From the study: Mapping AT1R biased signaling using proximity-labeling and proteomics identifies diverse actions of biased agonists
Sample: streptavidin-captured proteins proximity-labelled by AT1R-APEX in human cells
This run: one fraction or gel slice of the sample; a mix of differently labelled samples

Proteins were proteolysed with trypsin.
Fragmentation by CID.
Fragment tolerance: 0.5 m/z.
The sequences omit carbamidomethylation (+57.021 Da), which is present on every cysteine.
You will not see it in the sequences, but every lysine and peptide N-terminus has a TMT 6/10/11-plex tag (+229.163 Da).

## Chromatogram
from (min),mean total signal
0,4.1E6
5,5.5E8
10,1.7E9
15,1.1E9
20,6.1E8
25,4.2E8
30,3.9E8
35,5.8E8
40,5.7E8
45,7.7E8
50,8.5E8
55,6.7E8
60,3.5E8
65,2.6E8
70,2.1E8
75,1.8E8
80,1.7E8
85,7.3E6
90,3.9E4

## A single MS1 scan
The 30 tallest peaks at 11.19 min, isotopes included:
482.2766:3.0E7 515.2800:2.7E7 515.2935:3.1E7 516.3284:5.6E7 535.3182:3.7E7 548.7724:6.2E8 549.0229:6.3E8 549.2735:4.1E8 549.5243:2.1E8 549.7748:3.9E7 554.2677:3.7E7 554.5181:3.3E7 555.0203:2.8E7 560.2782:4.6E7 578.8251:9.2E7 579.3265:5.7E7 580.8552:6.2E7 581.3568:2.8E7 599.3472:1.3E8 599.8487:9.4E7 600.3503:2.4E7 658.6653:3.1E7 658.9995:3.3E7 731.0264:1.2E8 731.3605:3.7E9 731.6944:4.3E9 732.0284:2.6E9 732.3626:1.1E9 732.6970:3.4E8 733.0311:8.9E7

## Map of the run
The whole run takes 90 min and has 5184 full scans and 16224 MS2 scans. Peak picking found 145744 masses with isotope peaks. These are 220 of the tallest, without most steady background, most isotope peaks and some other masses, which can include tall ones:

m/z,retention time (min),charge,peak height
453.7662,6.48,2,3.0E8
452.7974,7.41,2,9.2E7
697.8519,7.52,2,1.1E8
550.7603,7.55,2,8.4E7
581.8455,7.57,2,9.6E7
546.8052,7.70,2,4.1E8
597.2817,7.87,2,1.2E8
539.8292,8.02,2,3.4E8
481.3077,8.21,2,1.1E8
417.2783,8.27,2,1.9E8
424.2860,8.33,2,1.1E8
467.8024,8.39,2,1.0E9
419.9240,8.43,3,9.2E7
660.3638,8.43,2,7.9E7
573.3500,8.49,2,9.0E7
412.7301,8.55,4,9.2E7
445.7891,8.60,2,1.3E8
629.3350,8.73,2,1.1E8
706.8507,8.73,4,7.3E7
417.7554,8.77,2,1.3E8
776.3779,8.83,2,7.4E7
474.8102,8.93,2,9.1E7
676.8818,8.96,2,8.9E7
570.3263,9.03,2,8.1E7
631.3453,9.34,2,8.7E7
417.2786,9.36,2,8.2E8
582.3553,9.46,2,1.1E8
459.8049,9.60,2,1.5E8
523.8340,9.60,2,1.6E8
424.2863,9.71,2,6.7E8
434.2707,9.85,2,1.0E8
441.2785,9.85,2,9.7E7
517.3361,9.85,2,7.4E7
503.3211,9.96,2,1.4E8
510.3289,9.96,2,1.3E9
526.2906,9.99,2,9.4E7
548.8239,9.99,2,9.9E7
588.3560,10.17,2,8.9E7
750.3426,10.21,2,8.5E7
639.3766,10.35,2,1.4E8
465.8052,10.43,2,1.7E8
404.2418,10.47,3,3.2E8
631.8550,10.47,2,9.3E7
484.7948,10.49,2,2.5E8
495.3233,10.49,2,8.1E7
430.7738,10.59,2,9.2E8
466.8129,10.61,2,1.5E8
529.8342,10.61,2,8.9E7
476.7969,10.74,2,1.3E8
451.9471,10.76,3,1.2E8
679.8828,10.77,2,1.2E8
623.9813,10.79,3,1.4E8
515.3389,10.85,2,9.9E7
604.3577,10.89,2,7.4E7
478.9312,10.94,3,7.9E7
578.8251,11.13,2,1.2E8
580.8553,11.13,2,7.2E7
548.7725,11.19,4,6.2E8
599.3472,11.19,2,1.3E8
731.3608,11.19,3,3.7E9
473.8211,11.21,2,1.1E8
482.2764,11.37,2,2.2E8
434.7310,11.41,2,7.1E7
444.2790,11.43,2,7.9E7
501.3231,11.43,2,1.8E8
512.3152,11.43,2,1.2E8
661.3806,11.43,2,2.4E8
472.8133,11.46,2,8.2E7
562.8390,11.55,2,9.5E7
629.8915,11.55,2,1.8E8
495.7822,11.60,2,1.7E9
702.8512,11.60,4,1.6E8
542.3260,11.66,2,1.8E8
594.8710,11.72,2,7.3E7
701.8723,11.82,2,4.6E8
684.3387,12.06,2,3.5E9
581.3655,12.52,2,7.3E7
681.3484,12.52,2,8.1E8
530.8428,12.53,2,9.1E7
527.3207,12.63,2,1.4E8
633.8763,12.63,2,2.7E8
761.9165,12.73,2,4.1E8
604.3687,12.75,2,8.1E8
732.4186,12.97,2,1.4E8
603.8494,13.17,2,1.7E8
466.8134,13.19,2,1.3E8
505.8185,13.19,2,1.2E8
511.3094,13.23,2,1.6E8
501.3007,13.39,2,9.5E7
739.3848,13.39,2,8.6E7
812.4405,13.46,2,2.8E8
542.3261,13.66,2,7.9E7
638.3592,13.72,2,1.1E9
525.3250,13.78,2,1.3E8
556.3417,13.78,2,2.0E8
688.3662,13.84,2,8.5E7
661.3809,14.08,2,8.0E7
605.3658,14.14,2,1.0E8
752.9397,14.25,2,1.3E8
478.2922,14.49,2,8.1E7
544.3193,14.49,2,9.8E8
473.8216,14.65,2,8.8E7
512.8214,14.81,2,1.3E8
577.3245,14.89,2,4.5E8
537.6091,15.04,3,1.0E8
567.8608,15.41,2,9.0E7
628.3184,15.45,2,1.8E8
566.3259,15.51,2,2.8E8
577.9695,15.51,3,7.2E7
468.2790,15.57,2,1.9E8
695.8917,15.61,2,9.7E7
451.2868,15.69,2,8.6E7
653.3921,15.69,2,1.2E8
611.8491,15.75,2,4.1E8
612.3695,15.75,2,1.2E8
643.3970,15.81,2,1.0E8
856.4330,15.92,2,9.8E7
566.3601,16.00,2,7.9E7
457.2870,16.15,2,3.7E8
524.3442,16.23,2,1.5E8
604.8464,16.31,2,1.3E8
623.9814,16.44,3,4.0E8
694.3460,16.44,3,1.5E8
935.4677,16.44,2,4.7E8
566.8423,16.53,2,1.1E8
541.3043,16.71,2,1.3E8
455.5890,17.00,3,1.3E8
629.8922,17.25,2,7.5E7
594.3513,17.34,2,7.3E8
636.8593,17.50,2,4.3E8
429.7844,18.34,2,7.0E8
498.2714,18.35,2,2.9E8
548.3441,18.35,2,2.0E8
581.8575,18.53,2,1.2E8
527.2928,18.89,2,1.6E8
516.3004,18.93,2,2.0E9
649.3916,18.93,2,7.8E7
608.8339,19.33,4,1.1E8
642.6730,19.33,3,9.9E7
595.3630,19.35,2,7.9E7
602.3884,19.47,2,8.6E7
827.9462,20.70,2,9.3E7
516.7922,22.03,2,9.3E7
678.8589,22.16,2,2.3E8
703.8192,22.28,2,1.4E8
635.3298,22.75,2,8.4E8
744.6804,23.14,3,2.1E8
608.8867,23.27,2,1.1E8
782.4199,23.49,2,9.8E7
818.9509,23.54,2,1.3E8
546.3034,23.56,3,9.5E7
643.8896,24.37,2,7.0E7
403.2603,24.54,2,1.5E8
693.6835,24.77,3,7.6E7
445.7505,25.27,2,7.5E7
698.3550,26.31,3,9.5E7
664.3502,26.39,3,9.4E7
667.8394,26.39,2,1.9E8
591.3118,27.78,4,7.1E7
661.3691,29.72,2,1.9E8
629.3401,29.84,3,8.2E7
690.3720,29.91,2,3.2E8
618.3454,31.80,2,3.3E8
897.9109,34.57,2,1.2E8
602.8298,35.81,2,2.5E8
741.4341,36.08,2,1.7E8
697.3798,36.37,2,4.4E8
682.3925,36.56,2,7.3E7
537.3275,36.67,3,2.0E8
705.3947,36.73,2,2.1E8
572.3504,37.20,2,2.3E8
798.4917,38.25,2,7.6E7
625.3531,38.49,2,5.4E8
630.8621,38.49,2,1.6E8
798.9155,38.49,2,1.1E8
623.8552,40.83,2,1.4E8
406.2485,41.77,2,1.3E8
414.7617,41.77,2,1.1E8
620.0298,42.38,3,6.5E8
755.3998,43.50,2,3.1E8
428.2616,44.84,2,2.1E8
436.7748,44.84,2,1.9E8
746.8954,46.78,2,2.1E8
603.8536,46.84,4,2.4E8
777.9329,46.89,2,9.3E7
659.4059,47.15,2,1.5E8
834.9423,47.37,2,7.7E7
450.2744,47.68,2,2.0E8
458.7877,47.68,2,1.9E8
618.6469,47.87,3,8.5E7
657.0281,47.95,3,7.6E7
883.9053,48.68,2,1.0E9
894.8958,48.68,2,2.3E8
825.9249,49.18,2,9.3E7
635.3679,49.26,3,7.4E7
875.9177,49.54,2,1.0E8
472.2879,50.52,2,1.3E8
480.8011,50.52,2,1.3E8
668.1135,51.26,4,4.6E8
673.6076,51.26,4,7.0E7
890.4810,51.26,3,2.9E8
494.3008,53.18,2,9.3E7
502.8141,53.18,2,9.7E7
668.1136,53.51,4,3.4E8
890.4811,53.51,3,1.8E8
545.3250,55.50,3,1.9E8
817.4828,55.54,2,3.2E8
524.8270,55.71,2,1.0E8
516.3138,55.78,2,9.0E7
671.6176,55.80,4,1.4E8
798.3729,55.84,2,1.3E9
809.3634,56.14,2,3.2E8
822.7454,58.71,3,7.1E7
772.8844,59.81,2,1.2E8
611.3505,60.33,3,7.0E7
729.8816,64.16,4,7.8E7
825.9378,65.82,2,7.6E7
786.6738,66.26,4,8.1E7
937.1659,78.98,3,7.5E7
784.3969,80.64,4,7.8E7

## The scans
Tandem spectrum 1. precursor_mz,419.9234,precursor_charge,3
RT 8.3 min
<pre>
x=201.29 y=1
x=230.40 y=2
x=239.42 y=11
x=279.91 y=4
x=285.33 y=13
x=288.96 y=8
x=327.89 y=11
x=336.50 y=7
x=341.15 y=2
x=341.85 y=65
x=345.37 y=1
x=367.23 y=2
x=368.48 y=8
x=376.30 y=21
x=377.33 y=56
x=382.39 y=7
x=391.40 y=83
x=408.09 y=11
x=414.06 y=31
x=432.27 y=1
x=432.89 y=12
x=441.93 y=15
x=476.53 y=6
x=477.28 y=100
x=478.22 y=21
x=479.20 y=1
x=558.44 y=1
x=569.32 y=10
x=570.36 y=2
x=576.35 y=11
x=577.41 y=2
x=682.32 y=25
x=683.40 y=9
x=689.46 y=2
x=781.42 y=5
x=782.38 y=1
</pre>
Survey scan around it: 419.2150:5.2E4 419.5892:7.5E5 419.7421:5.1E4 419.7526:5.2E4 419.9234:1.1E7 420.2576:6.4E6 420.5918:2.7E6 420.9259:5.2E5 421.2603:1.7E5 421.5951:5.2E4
Call: HSDLVTK
Match confidence: 99%
Peaks accounted for: {"y2^2": 239.42, "b3^2": 285.33, "y3^2": 288.96, "b4^2": 341.85, "b1": 367.23, "y1": 376.30, "b5-H2O^2": 382.39, "b5^2": 391.40, "prec-H2O^3": 414.06, "b6-H2O^2": 432.89, "b6^2": 441.93, "y2": 477.28, "y2 iso1": 478.22, "b3": 569.32, "b3 iso1": 570.36, "y3": 576.35, "y3 iso1": 577.41, "b4": 682.32, "b4 iso1": 683.40, "y4": 689.46, "b5": 781.42, "b5 iso1": 782.38}

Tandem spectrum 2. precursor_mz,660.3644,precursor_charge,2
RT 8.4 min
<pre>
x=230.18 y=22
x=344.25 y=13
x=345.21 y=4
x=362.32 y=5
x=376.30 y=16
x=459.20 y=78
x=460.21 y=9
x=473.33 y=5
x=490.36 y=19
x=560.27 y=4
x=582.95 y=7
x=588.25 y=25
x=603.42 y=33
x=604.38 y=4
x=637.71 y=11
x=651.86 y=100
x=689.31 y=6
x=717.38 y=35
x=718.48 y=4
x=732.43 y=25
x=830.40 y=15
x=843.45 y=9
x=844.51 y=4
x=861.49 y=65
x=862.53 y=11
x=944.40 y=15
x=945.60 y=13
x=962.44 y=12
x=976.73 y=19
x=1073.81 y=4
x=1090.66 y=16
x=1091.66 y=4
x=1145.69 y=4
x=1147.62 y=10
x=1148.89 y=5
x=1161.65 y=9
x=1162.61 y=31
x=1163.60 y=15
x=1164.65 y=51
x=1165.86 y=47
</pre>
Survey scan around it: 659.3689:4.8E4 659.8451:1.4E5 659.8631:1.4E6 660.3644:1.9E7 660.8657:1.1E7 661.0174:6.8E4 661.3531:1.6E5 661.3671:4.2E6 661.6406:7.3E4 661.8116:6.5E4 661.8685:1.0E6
Call: NDEELNK
Match confidence: 99%
Peaks accounted for: {"b1": 344.25, "y1": 376.30, "b2": 459.20, "b2 iso1": 460.21, "y2-NH3": 473.33, "y2": 490.36, "a3": 560.27, "b3": 588.25, "y3": 603.42, "y3 iso1": 604.38, "a4": 689.31, "b4": 717.38, "b4 iso1": 718.48, "y4": 732.43, "b5": 830.40, "y5-H2O": 843.45, "y5": 861.49, "y5 iso1": 862.53, "b6": 944.40}

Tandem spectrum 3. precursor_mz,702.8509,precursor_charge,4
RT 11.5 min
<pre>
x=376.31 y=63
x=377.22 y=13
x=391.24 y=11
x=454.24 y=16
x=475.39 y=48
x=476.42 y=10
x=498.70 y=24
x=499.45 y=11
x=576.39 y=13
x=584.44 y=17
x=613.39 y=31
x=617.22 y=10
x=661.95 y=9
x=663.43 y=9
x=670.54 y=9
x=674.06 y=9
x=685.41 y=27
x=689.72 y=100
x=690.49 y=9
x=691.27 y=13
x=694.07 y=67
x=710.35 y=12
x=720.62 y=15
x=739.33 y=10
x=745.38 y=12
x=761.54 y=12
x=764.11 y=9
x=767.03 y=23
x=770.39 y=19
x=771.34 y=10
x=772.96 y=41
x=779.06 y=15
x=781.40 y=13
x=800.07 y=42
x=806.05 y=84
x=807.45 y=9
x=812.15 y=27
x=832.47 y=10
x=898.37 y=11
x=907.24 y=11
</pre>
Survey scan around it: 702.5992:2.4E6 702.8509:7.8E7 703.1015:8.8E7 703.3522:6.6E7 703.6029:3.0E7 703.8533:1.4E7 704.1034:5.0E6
Call: APNTPASGANGDGSMSQTQSGSTVK
Match confidence: 90%
Peaks accounted for: {"y1": 376.31, "y1 iso1": 377.22, "y2": 475.39, "y2 iso1": 476.42, "y3": 576.39, "b4": 613.39, "y4": 663.43, "b13^2": 670.54, "b5": 710.35, "y5": 720.62, "y13^2": 764.11, "b15-H2O^2": 770.39, "b6": 781.40, "y6": 807.45, "y16^2": 907.24}

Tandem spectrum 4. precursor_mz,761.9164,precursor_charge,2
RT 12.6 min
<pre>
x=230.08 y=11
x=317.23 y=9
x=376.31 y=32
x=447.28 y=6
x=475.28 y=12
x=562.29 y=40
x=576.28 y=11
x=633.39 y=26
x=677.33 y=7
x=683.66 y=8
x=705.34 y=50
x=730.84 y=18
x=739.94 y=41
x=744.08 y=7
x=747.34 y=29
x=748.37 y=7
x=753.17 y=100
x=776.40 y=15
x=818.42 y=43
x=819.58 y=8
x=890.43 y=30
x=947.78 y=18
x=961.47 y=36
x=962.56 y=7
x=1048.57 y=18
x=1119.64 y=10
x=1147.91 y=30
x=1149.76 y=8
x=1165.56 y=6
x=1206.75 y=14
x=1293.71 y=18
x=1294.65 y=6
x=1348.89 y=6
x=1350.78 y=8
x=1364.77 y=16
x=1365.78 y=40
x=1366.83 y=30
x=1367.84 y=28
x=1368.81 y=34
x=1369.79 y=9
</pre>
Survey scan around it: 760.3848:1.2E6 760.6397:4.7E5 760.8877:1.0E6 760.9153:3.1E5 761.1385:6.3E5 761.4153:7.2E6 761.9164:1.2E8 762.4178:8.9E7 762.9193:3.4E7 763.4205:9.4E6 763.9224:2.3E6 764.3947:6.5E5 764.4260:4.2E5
Call: SGTTEANAWK
Match confidence: 99%
Peaks accounted for: {"b1": 317.23, "y1": 376.31, "a3": 447.28, "b3": 475.28, "y2": 562.29, "b4": 576.28, "y3": 633.39, "a5": 677.33, "b5": 705.34, "y4": 747.34, "prec-H2O^2": 753.17, "b6": 776.40, "y5": 818.42, "y5 iso1": 819.58, "b7": 890.43, "b8": 961.47, "b8 iso1": 962.56, "y7": 1048.57, "a9": 1119.64, "y8": 1149.76, "y9": 1206.75}

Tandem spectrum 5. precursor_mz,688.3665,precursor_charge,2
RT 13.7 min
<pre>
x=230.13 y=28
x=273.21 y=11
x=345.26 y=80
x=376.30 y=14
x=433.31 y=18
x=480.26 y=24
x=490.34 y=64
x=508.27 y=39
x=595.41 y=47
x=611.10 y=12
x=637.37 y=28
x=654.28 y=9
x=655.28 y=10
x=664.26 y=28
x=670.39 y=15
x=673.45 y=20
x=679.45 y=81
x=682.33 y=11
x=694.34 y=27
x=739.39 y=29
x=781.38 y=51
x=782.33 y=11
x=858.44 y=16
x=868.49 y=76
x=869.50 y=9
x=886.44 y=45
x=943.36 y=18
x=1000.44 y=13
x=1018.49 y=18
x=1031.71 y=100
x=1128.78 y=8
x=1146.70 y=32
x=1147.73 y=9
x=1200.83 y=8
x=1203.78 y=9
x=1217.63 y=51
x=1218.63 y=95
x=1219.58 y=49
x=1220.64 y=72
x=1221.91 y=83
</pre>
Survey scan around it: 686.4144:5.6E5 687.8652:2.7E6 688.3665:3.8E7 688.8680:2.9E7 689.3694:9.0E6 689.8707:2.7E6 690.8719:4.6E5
Call: DYSSGFGGK
Match confidence: 99%
Peaks accounted for: {"b1": 345.26, "y1": 376.30, "y2": 433.31, "a2": 480.26, "y3": 490.34, "b2": 508.27, "b3": 595.41, "y4": 637.37, "b4-H2O": 664.26, "prec-H2O^2": 679.45, "b4": 682.33, "y5": 694.34, "b5": 739.39, "y6": 781.38, "y6 iso1": 782.33, "a6": 858.44, "y7": 868.49, "y7 iso1": 869.50, "b6": 886.44, "b7": 943.36, "b8": 1000.44, "y8": 1031.71}

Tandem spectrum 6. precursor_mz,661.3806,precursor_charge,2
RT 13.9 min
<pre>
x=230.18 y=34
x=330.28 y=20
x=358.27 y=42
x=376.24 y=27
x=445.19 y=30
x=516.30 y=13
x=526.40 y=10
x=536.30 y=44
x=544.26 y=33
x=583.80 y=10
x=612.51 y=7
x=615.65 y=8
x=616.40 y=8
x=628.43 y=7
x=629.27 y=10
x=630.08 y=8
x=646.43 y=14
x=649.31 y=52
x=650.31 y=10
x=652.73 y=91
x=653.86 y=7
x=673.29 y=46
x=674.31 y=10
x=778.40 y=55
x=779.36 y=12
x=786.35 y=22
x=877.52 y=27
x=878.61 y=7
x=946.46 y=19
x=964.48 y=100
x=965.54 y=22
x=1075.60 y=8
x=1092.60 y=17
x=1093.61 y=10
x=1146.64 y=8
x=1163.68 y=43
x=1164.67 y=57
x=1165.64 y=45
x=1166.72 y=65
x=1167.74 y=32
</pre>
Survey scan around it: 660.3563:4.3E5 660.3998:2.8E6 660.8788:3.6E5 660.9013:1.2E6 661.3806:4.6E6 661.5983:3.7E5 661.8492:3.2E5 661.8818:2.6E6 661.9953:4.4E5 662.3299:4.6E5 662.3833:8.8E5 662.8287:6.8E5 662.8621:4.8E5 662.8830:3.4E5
Call: QSVELCK
Match confidence: 99%
Peaks accounted for: {"a1": 330.28, "b1 or y1-H2O": 358.27, "y1": 376.24, "b2": 445.19, "a3": 516.30, "b3-H2O": 526.40, "y2": 536.30, "b3": 544.26, "y3": 649.31, "y3 iso1": 650.31, "prec-H2O^2": 652.73, "b4": 673.29, "b4 iso1": 674.31, "y4": 778.40, "y4 iso1": 779.36, "b5": 786.35, "y5": 877.52, "y5 iso1": 878.61, "b6": 946.46, "y6": 964.48, "y6 iso1": 965.54}

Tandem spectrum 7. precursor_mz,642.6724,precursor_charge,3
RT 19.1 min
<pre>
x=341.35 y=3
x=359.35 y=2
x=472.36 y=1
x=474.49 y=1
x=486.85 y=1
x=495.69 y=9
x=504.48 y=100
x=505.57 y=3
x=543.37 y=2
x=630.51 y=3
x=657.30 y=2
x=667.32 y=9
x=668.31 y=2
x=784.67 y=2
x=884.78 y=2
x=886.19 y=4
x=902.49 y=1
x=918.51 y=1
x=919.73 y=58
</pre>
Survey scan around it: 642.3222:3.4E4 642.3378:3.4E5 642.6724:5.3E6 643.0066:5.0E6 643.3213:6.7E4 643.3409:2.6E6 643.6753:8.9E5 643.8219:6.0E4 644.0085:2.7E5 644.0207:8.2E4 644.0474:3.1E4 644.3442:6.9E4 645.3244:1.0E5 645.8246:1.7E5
Call: ELANFDPSRPGPPSGR
Match confidence: 90%
Peaks accounted for: {"y10-H2O^2 or y10-NH3^2": 495.69, "y10^2": 504.48, "b9^2": 630.51, "y7": 667.32, "y7 iso1": 668.31, "b6": 919.73}

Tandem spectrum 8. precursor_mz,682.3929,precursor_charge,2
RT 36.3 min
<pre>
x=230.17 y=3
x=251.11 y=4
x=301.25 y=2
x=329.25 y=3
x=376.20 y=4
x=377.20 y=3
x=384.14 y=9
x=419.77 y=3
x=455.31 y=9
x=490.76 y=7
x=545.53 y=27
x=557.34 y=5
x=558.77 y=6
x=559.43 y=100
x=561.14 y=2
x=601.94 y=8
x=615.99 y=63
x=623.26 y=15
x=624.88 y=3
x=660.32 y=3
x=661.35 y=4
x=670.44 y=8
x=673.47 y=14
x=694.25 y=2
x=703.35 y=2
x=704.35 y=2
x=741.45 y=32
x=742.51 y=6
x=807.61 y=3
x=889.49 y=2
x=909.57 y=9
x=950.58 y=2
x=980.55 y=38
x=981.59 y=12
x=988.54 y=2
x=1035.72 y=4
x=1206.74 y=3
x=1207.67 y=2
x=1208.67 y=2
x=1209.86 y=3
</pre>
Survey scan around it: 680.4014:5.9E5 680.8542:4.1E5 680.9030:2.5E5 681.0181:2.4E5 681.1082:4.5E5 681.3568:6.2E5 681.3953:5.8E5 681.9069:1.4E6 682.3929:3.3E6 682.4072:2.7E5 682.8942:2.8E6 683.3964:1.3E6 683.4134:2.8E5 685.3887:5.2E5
Call: VVEIAPAAHLD
Match confidence: 99%
Peaks accounted for: {"a1": 301.25, "b1": 329.25, "y3": 384.14, "y4": 455.31, "b3": 557.34, "b9^2": 559.43, "b10^2": 615.99, "y6": 623.26, "b4": 670.44, "prec-H2O^2": 673.47, "y7": 694.25, "b5": 741.45, "b5 iso1": 742.51, "b7": 909.57, "b8": 980.55, "b8 iso1": 981.59}

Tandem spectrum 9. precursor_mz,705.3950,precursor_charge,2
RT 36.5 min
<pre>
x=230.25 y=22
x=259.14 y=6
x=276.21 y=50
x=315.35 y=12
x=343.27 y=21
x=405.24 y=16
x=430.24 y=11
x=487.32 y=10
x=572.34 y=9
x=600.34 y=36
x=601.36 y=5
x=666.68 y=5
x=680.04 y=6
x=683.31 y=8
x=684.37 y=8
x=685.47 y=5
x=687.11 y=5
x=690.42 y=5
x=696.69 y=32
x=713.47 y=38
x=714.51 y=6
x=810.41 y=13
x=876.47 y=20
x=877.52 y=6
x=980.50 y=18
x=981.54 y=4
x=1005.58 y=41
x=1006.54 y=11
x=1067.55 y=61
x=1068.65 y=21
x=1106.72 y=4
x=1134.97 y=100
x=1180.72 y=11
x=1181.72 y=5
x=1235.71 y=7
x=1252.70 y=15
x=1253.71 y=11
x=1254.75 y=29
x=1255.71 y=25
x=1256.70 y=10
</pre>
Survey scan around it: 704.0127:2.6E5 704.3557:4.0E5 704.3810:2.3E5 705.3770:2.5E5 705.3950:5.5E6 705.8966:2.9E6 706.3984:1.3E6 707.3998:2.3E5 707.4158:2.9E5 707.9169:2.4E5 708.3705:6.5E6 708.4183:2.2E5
Call: ISGLIYEETR
Match confidence: 99%
Peaks accounted for: {"y2-NH3": 259.14, "y2": 276.21, "a1": 315.35, "b1": 343.27, "y3": 405.24, "b2": 430.24, "b3": 487.32, "a4": 572.34, "b4": 600.34, "b4 iso1": 601.36, "prec-H2O^2": 696.69, "b5": 713.47, "b5 iso1": 714.51, "y6": 810.41, "b6": 876.47, "b6 iso1": 877.52, "y8": 980.50, "y8 iso1": 981.54, "b7": 1005.58, "b7 iso1": 1006.54, "y9": 1067.55, "y9 iso1": 1068.65, "a8": 1106.72, "b9": 1235.71}

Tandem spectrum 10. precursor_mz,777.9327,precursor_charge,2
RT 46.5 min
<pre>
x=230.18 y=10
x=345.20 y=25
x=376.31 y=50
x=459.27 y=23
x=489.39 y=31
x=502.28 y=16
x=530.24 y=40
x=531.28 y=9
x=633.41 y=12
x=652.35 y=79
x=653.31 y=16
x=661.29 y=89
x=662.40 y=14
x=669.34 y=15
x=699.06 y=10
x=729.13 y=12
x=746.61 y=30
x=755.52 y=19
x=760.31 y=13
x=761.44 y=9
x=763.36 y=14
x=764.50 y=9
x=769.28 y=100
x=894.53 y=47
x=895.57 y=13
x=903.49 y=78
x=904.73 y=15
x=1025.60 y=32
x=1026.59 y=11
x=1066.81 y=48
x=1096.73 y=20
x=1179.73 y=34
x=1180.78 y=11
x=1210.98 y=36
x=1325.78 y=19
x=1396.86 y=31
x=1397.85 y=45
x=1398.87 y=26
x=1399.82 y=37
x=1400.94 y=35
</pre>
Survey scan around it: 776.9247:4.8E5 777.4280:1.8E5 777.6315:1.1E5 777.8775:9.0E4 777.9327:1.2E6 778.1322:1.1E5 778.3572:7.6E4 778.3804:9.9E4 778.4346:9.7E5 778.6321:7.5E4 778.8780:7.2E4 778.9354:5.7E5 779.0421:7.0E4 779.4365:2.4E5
Call: DNAMLEYLK
Match confidence: 99%
Peaks accounted for: {"b1": 345.20, "y1": 376.31, "b2": 459.27, "y2": 489.39, "a3": 502.28, "b3": 530.24, "b3 iso1": 531.28, "a4": 633.41, "y3": 652.35, "y3 iso1": 653.31, "b4": 661.29, "b4 iso1": 662.40, "y4-H2O": 763.36, "y4-H2O iso1": 764.50, "prec-H2O^2": 769.28, "y5": 894.53, "y5 iso1": 895.57, "b6": 903.49, "y6": 1025.60, "y6 iso1": 1026.59, "y7": 1096.73, "b8": 1179.73, "b8 iso1": 1180.78, "y8": 1210.98}

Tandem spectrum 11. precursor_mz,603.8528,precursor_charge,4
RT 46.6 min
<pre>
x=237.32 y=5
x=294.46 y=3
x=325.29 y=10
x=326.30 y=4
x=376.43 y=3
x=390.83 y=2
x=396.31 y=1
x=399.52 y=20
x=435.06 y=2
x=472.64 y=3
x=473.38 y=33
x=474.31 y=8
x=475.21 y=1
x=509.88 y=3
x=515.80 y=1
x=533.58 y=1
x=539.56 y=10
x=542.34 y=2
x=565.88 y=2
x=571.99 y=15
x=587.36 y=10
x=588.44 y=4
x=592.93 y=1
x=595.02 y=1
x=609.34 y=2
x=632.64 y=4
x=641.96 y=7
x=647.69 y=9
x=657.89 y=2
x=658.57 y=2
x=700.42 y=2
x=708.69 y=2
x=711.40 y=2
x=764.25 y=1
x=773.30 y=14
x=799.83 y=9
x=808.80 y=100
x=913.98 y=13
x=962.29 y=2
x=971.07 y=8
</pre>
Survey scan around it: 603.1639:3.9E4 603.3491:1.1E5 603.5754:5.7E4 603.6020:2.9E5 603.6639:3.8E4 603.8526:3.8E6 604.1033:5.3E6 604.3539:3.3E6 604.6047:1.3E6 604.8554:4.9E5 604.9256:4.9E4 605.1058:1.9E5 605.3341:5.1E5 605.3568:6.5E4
Call: VAPEEHPVLLTEAPLNPK
Match confidence: 80%
Other possibilities: VAPDEHPILLTEAPLNPK (10%)
Peaks accounted for, assuming the first: {"y2^2": 237.32, "y3^2": 294.46, "y1": 376.43, "y5^2": 399.52, "y2": 473.38, "y2 iso1": 474.31, "y3": 587.36, "y3 iso1": 588.44, "b12^2": 773.30, "b13^2": 808.80, "b15^2": 913.98}

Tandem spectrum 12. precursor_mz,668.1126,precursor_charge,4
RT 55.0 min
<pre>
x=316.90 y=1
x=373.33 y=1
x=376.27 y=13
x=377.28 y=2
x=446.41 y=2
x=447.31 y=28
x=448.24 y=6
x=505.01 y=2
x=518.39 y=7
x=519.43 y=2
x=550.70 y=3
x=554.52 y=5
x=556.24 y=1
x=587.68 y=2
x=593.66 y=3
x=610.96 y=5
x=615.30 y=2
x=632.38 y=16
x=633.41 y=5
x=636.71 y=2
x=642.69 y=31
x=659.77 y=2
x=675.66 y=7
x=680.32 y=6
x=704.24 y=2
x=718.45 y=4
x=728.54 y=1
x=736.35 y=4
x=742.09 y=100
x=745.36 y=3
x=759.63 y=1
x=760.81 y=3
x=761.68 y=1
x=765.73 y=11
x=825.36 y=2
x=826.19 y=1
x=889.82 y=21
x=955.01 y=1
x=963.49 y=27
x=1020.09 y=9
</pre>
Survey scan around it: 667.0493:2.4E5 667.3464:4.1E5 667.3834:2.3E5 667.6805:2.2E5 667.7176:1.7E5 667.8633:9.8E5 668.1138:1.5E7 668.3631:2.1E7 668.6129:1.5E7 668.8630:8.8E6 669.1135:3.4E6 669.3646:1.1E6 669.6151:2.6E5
Call: LGEHNIDVLEGNEQFINAAK
Match confidence: 99%
Peaks accounted for: {"y1": 376.27, "y1 iso1": 377.28, "y2": 447.31, "y2 iso1": 448.24, "y3": 518.39, "y3 iso1": 519.43, "b8^2": 554.52, "b9^2": 610.96, "y4-NH3": 615.30, "y4": 632.38, "y4 iso1": 633.41, "b10^2": 675.66, "y5": 745.36, "b12^2": 760.81, "b14^2": 889.82}

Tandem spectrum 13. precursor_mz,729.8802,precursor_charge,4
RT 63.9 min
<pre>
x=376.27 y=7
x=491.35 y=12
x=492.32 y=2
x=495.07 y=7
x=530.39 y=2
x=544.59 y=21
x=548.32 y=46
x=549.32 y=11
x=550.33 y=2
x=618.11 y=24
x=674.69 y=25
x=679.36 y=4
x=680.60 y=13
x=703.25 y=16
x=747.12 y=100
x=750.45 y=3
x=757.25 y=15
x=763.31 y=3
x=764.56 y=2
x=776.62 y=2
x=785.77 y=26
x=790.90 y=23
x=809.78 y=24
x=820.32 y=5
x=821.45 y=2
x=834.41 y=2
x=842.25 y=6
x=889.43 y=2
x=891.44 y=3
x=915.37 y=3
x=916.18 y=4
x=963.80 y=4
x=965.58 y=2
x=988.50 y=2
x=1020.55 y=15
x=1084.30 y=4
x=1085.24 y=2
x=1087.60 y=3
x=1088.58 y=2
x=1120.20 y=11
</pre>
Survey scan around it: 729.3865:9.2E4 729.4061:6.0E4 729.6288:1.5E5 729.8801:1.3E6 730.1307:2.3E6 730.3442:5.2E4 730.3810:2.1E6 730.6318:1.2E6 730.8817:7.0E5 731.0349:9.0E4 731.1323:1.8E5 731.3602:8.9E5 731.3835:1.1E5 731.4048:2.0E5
Call: CLAAEDVVFIGPDTHAIQAMGDK
Match confidence: 99%
Peaks accounted for: {"y1": 376.27, "y2": 491.35, "y2 iso1": 492.32, "y3": 548.32, "y3 iso1": 549.32, "b9^2": 618.11, "y4": 679.36, "b11^2": 703.25, "y5": 750.45, "y12^2": 757.25, "y13^2": 785.77, "b6": 889.43, "y15^2": 915.37, "b7": 988.50, "b18^2": 1084.30, "b8": 1087.60, "b8 iso1": 1088.58}

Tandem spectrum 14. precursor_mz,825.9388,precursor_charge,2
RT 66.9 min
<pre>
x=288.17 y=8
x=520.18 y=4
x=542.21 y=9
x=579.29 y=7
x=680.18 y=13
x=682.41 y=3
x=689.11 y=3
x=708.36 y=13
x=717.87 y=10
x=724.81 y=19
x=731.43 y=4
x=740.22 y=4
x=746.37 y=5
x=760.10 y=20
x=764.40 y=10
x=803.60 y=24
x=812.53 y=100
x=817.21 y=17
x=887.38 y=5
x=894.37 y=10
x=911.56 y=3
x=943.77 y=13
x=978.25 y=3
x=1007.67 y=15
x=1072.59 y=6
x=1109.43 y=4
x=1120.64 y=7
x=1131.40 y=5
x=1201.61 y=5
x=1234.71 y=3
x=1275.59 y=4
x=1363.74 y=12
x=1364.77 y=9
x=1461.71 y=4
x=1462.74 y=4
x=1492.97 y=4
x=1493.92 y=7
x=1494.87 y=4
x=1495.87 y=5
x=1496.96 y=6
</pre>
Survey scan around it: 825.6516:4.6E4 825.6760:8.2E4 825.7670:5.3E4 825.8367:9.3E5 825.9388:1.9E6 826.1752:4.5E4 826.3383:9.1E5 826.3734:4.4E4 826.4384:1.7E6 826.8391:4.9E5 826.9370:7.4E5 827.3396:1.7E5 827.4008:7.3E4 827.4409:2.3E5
Call: GYEEWLLNEIR
Match confidence: 99%
Peaks accounted for: {"y2": 288.17, "b3": 579.29, "a4": 680.18, "b4": 708.36, "prec-H2O^2": 817.21, "b5": 894.37, "y7": 943.77, "b6": 1007.67, "y8": 1072.59, "b7": 1120.64, "y9": 1201.61, "b8": 1234.71, "b9": 1363.74}

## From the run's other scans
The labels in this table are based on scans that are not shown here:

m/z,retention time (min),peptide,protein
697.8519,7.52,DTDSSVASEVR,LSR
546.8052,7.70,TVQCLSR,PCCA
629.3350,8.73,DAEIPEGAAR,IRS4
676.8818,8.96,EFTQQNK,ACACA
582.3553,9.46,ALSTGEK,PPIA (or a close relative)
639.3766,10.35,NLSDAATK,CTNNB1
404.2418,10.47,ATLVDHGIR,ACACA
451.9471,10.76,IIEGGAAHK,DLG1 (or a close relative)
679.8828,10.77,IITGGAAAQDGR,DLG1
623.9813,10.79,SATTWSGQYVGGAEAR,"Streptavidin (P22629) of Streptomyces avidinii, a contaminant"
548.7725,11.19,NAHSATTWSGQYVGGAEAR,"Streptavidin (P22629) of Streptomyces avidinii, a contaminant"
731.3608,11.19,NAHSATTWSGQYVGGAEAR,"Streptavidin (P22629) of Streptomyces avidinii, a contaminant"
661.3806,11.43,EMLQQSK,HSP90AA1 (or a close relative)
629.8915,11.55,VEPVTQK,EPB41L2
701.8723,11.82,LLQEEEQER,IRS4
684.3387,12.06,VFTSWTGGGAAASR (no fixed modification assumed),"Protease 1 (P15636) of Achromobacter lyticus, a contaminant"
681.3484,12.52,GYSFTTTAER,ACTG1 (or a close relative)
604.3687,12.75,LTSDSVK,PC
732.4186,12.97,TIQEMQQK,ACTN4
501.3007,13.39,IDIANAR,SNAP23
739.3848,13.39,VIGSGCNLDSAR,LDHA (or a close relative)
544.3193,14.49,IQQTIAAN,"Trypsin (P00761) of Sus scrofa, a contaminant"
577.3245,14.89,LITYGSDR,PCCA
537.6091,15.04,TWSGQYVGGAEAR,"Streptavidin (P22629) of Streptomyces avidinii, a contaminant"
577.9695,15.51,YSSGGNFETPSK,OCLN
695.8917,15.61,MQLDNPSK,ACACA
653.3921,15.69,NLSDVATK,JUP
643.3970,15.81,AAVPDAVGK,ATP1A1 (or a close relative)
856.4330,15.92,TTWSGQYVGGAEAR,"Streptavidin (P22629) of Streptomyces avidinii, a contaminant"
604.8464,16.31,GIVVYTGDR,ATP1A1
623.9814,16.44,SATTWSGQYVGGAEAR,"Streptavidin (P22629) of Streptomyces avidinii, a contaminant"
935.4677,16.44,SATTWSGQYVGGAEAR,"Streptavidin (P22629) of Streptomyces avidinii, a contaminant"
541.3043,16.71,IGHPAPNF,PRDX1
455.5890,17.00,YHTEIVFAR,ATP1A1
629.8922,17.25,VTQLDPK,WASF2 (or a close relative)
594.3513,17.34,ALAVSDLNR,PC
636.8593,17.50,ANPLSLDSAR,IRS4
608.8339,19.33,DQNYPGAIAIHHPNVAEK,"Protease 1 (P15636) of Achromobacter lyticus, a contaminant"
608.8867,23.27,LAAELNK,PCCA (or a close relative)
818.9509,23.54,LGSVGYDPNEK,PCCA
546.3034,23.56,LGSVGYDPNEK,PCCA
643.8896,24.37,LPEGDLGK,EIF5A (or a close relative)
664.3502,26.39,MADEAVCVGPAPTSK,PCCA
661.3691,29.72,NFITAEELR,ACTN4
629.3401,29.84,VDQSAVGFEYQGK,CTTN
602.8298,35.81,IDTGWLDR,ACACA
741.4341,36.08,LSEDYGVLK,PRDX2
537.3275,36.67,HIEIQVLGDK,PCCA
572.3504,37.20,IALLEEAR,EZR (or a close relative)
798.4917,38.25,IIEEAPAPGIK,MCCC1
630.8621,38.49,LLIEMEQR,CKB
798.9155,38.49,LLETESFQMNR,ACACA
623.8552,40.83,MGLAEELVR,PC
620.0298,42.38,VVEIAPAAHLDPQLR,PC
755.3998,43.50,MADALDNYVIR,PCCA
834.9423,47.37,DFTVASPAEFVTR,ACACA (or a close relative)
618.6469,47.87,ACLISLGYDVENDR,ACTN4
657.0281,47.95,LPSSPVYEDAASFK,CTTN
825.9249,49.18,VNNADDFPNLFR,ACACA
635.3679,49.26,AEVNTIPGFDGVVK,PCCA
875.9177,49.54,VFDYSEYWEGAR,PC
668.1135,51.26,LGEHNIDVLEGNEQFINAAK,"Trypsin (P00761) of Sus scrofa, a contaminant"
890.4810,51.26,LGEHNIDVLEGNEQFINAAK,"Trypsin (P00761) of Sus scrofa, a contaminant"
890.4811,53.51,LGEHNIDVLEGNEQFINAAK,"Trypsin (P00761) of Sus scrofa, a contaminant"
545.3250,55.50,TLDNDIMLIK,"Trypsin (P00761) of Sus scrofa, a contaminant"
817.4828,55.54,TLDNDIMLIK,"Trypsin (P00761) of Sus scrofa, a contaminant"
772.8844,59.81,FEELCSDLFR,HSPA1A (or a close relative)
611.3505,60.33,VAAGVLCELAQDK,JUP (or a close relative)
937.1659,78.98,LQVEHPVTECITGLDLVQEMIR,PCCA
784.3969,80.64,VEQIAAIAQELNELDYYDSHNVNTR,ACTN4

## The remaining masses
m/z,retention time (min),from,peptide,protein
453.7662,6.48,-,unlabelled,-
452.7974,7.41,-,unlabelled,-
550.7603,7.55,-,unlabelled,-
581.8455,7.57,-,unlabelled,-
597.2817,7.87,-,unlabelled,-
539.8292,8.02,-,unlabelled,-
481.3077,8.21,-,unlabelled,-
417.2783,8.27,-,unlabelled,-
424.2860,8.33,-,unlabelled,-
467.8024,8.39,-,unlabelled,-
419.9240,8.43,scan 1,HSDLVTK,ACACA
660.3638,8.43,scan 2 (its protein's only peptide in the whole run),NDEELNK,H2AX (or a close relative) (rests on one peptide)
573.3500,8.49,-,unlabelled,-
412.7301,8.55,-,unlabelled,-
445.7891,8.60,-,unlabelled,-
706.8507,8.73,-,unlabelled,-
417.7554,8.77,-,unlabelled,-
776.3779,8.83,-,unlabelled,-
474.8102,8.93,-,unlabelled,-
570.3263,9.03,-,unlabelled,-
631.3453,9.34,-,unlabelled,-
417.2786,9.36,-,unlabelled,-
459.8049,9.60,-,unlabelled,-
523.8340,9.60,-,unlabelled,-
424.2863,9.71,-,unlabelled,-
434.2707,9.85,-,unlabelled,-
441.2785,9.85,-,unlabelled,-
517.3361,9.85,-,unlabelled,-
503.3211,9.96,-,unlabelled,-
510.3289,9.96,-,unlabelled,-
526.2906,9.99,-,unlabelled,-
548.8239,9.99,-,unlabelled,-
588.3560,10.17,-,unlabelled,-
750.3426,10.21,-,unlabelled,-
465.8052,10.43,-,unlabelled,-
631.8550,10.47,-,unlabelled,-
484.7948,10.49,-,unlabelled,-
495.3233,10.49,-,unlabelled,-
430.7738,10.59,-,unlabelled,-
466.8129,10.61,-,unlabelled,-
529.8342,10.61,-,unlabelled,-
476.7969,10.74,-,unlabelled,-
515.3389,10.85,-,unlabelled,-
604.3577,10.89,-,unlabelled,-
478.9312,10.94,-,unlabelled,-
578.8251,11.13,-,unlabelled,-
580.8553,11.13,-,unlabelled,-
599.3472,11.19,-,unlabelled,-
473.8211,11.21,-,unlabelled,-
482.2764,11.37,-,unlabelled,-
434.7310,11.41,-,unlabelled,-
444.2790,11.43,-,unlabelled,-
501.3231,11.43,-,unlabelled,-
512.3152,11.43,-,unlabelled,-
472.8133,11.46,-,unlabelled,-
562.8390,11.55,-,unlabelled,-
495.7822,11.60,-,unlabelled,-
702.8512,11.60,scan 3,APNTPASGANGDGSMSQTQSGSTVK,"Protease 1 (P15636) of Achromobacter lyticus, a contaminant"
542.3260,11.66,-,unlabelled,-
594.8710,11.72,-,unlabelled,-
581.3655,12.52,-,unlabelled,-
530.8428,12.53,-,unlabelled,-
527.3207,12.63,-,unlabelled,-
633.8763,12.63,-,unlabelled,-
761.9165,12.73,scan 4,SGTTEANAWK,"Streptavidin (P22629) of Streptomyces avidinii, a contaminant"
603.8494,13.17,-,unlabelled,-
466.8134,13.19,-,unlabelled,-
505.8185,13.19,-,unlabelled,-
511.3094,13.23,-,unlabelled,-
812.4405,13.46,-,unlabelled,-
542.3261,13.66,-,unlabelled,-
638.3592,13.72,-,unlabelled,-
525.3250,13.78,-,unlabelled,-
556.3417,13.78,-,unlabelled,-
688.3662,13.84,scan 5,DYSSGFGGK,CTTN
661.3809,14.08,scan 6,QSVELCK,CLTC (or a close relative)
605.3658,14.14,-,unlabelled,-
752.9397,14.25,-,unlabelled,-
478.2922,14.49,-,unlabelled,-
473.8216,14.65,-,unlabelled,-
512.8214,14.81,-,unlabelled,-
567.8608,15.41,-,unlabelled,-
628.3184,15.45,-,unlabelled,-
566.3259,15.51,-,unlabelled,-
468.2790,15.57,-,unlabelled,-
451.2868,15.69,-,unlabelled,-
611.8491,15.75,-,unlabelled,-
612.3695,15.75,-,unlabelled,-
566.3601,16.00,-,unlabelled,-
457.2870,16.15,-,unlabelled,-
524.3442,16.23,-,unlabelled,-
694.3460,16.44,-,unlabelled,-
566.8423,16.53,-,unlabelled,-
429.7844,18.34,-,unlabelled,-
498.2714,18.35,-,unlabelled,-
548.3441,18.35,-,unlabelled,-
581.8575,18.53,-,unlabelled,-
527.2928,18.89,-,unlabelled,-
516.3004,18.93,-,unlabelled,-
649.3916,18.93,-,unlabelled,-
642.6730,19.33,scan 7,ELANFDPSRPGPPSGR,LSR
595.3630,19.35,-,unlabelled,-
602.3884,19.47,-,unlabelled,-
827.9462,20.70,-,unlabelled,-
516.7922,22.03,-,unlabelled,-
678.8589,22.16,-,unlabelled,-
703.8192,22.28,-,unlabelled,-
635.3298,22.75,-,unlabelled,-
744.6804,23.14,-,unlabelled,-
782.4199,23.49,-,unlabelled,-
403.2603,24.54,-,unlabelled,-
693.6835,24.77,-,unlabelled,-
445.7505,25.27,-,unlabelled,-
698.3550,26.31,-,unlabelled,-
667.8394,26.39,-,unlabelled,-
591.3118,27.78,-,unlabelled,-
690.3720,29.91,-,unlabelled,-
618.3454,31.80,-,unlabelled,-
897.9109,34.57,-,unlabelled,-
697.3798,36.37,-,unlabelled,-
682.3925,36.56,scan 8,VVEIAPAAHLD,PC
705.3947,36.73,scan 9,ISGLIYEETR,H4C1
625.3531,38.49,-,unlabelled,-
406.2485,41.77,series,"likely an ethoxylated polymer, in a series with steps of C2H4O",-
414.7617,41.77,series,"likely an ethoxylated polymer, in a series with steps of C2H4O",-
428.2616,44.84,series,"likely an ethoxylated polymer, in a series with steps of C2H4O",-
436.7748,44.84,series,"likely an ethoxylated polymer, in a series with steps of C2H4O",-
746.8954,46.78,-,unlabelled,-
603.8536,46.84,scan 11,VAPEEHPVLLTEAPLNPK (uncertain),"ACTG1 (or a close relative), if the peptide is right"
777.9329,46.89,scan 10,DNAMLEYLK,EZR
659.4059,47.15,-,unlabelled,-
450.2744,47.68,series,"likely an ethoxylated polymer, in a series with steps of C2H4O",-
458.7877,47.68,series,"likely an ethoxylated polymer, in a series with steps of C2H4O",-
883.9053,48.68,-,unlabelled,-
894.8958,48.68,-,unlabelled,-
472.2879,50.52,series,"likely an ethoxylated polymer, in a series with steps of C2H4O",-
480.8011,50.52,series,"likely an ethoxylated polymer, in a series with steps of C2H4O",-
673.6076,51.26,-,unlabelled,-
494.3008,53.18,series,"likely an ethoxylated polymer, in a series with steps of C2H4O",-
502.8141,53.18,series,"likely an ethoxylated polymer, in a series with steps of C2H4O",-
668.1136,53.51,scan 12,LGEHNIDVLEGNEQFINAAK,"Trypsin (P00761) of Sus scrofa, a contaminant"
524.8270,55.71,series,"likely an ethoxylated polymer, in a series with steps of C2H4O",-
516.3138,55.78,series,"likely an ethoxylated polymer, in a series with steps of C2H4O",-
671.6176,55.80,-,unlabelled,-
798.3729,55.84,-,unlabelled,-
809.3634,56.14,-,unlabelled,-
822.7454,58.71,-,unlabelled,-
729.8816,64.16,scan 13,CLAAEDVVFIGPDTHAIQAMGDK,PCCA
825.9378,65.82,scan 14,GYEEWLLNEIR,ACTN4 (or a close relative)
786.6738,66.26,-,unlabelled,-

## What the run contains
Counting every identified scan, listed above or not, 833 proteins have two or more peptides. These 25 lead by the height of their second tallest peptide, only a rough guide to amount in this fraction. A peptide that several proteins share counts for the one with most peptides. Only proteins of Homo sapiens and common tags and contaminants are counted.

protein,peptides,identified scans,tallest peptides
"Pyruvate carboxylase, mitochondrial (PC, P11498)",36,59,8.1E8 7.3E8 6.5E8
"Streptavidin (P22629, Streptomyces avidinii), a common contaminant",23,109,3.7E9 4.7E8 4.1E8
"Insulin receptor substrate 4 (IRS4, O14654)",28,48,4.6E8 4.3E8 1.1E8
"Propionyl-CoA carboxylase alpha chain, mitochondrial (PCCA, P05165)",38,129,4.5E8 4.1E8 3.1E8
"Trypsin (P00761, Sus scrofa), a common contaminant",10,50,9.8E8 3.4E8 3.2E8
"Acetyl-CoA carboxylase 1 (ACACA, Q13085)",53,82,3.2E8 2.5E8 1.1E8
"Actin, cytoplasmic 2 (ACTG1, P63261) (or a close relative)",24,50,8.1E8 2.4E8 6.7E7
"Protease 1 (P15636, Achromobacter lyticus), a common contaminant",18,53,3.5E9 1.6E8 1.1E8
"Alpha-actinin-4 (ACTN4, O43707)",32,89,1.9E8 1.5E8 1.4E8
"Sodium/potassium-transporting ATPase subunit alpha-1 (ATP1A1, P05023)",26,44,1.3E8 1.3E8 1.0E8
"Disks large homolog 1 (DLG1, Q12959)",12,15,1.2E8 1.2E8 4.9E7
"Peroxiredoxin-1 (PRDX1, Q06830)",5,9,1.3E8 1.1E8 8.1E7
"Lipolysis-stimulated lipoprotein receptor (LSR, Q86X29)",16,26,1.1E8 9.9E7 2.8E7
"Ezrin (EZR, P15311)",10,16,2.3E8 9.3E7 8.9E7
"Src substrate cortactin (CTTN, Q14247)",18,27,8.5E7 8.3E7 8.2E7
"Heat shock 70 kDa protein 1A (HSPA1A, P0DMV8)",17,27,1.2E8 7.6E7 5.5E7
"Junction plakoglobin (JUP, P14923)",13,29,1.2E8 7.0E7 3.3E7
"L-lactate dehydrogenase A chain (LDHA, P00338)",3,6,8.6E7 6.4E7 2.3E7
"Methylcrotonoyl-CoA carboxylase subunit alpha, mitochondrial (MCCC1, Q96RQ3)",24,47,7.6E7 5.5E7 2.3E7
"Band 4.1-like protein 2 (EPB41L2, O43491)",25,35,1.8E8 5.5E7 4.0E7
"Creatine kinase B-type (CKB, P12277)",5,15,1.6E8 5.0E7 2.3E7
"Clathrin heavy chain 1 (CLTC, Q00610)",38,54,8.0E7 4.6E7 3.3E7
"Filamin-A (FLNA, P21333)",45,61,5.8E7 4.3E7 4.3E7
"Peripheral plasma membrane protein CASK (CASK, O14936)",12,24,6.3E7 4.1E7 3.1E7
"Filamin-B (FLNB, O75369)",33,46,1.6E8 4.0E7 3.3E7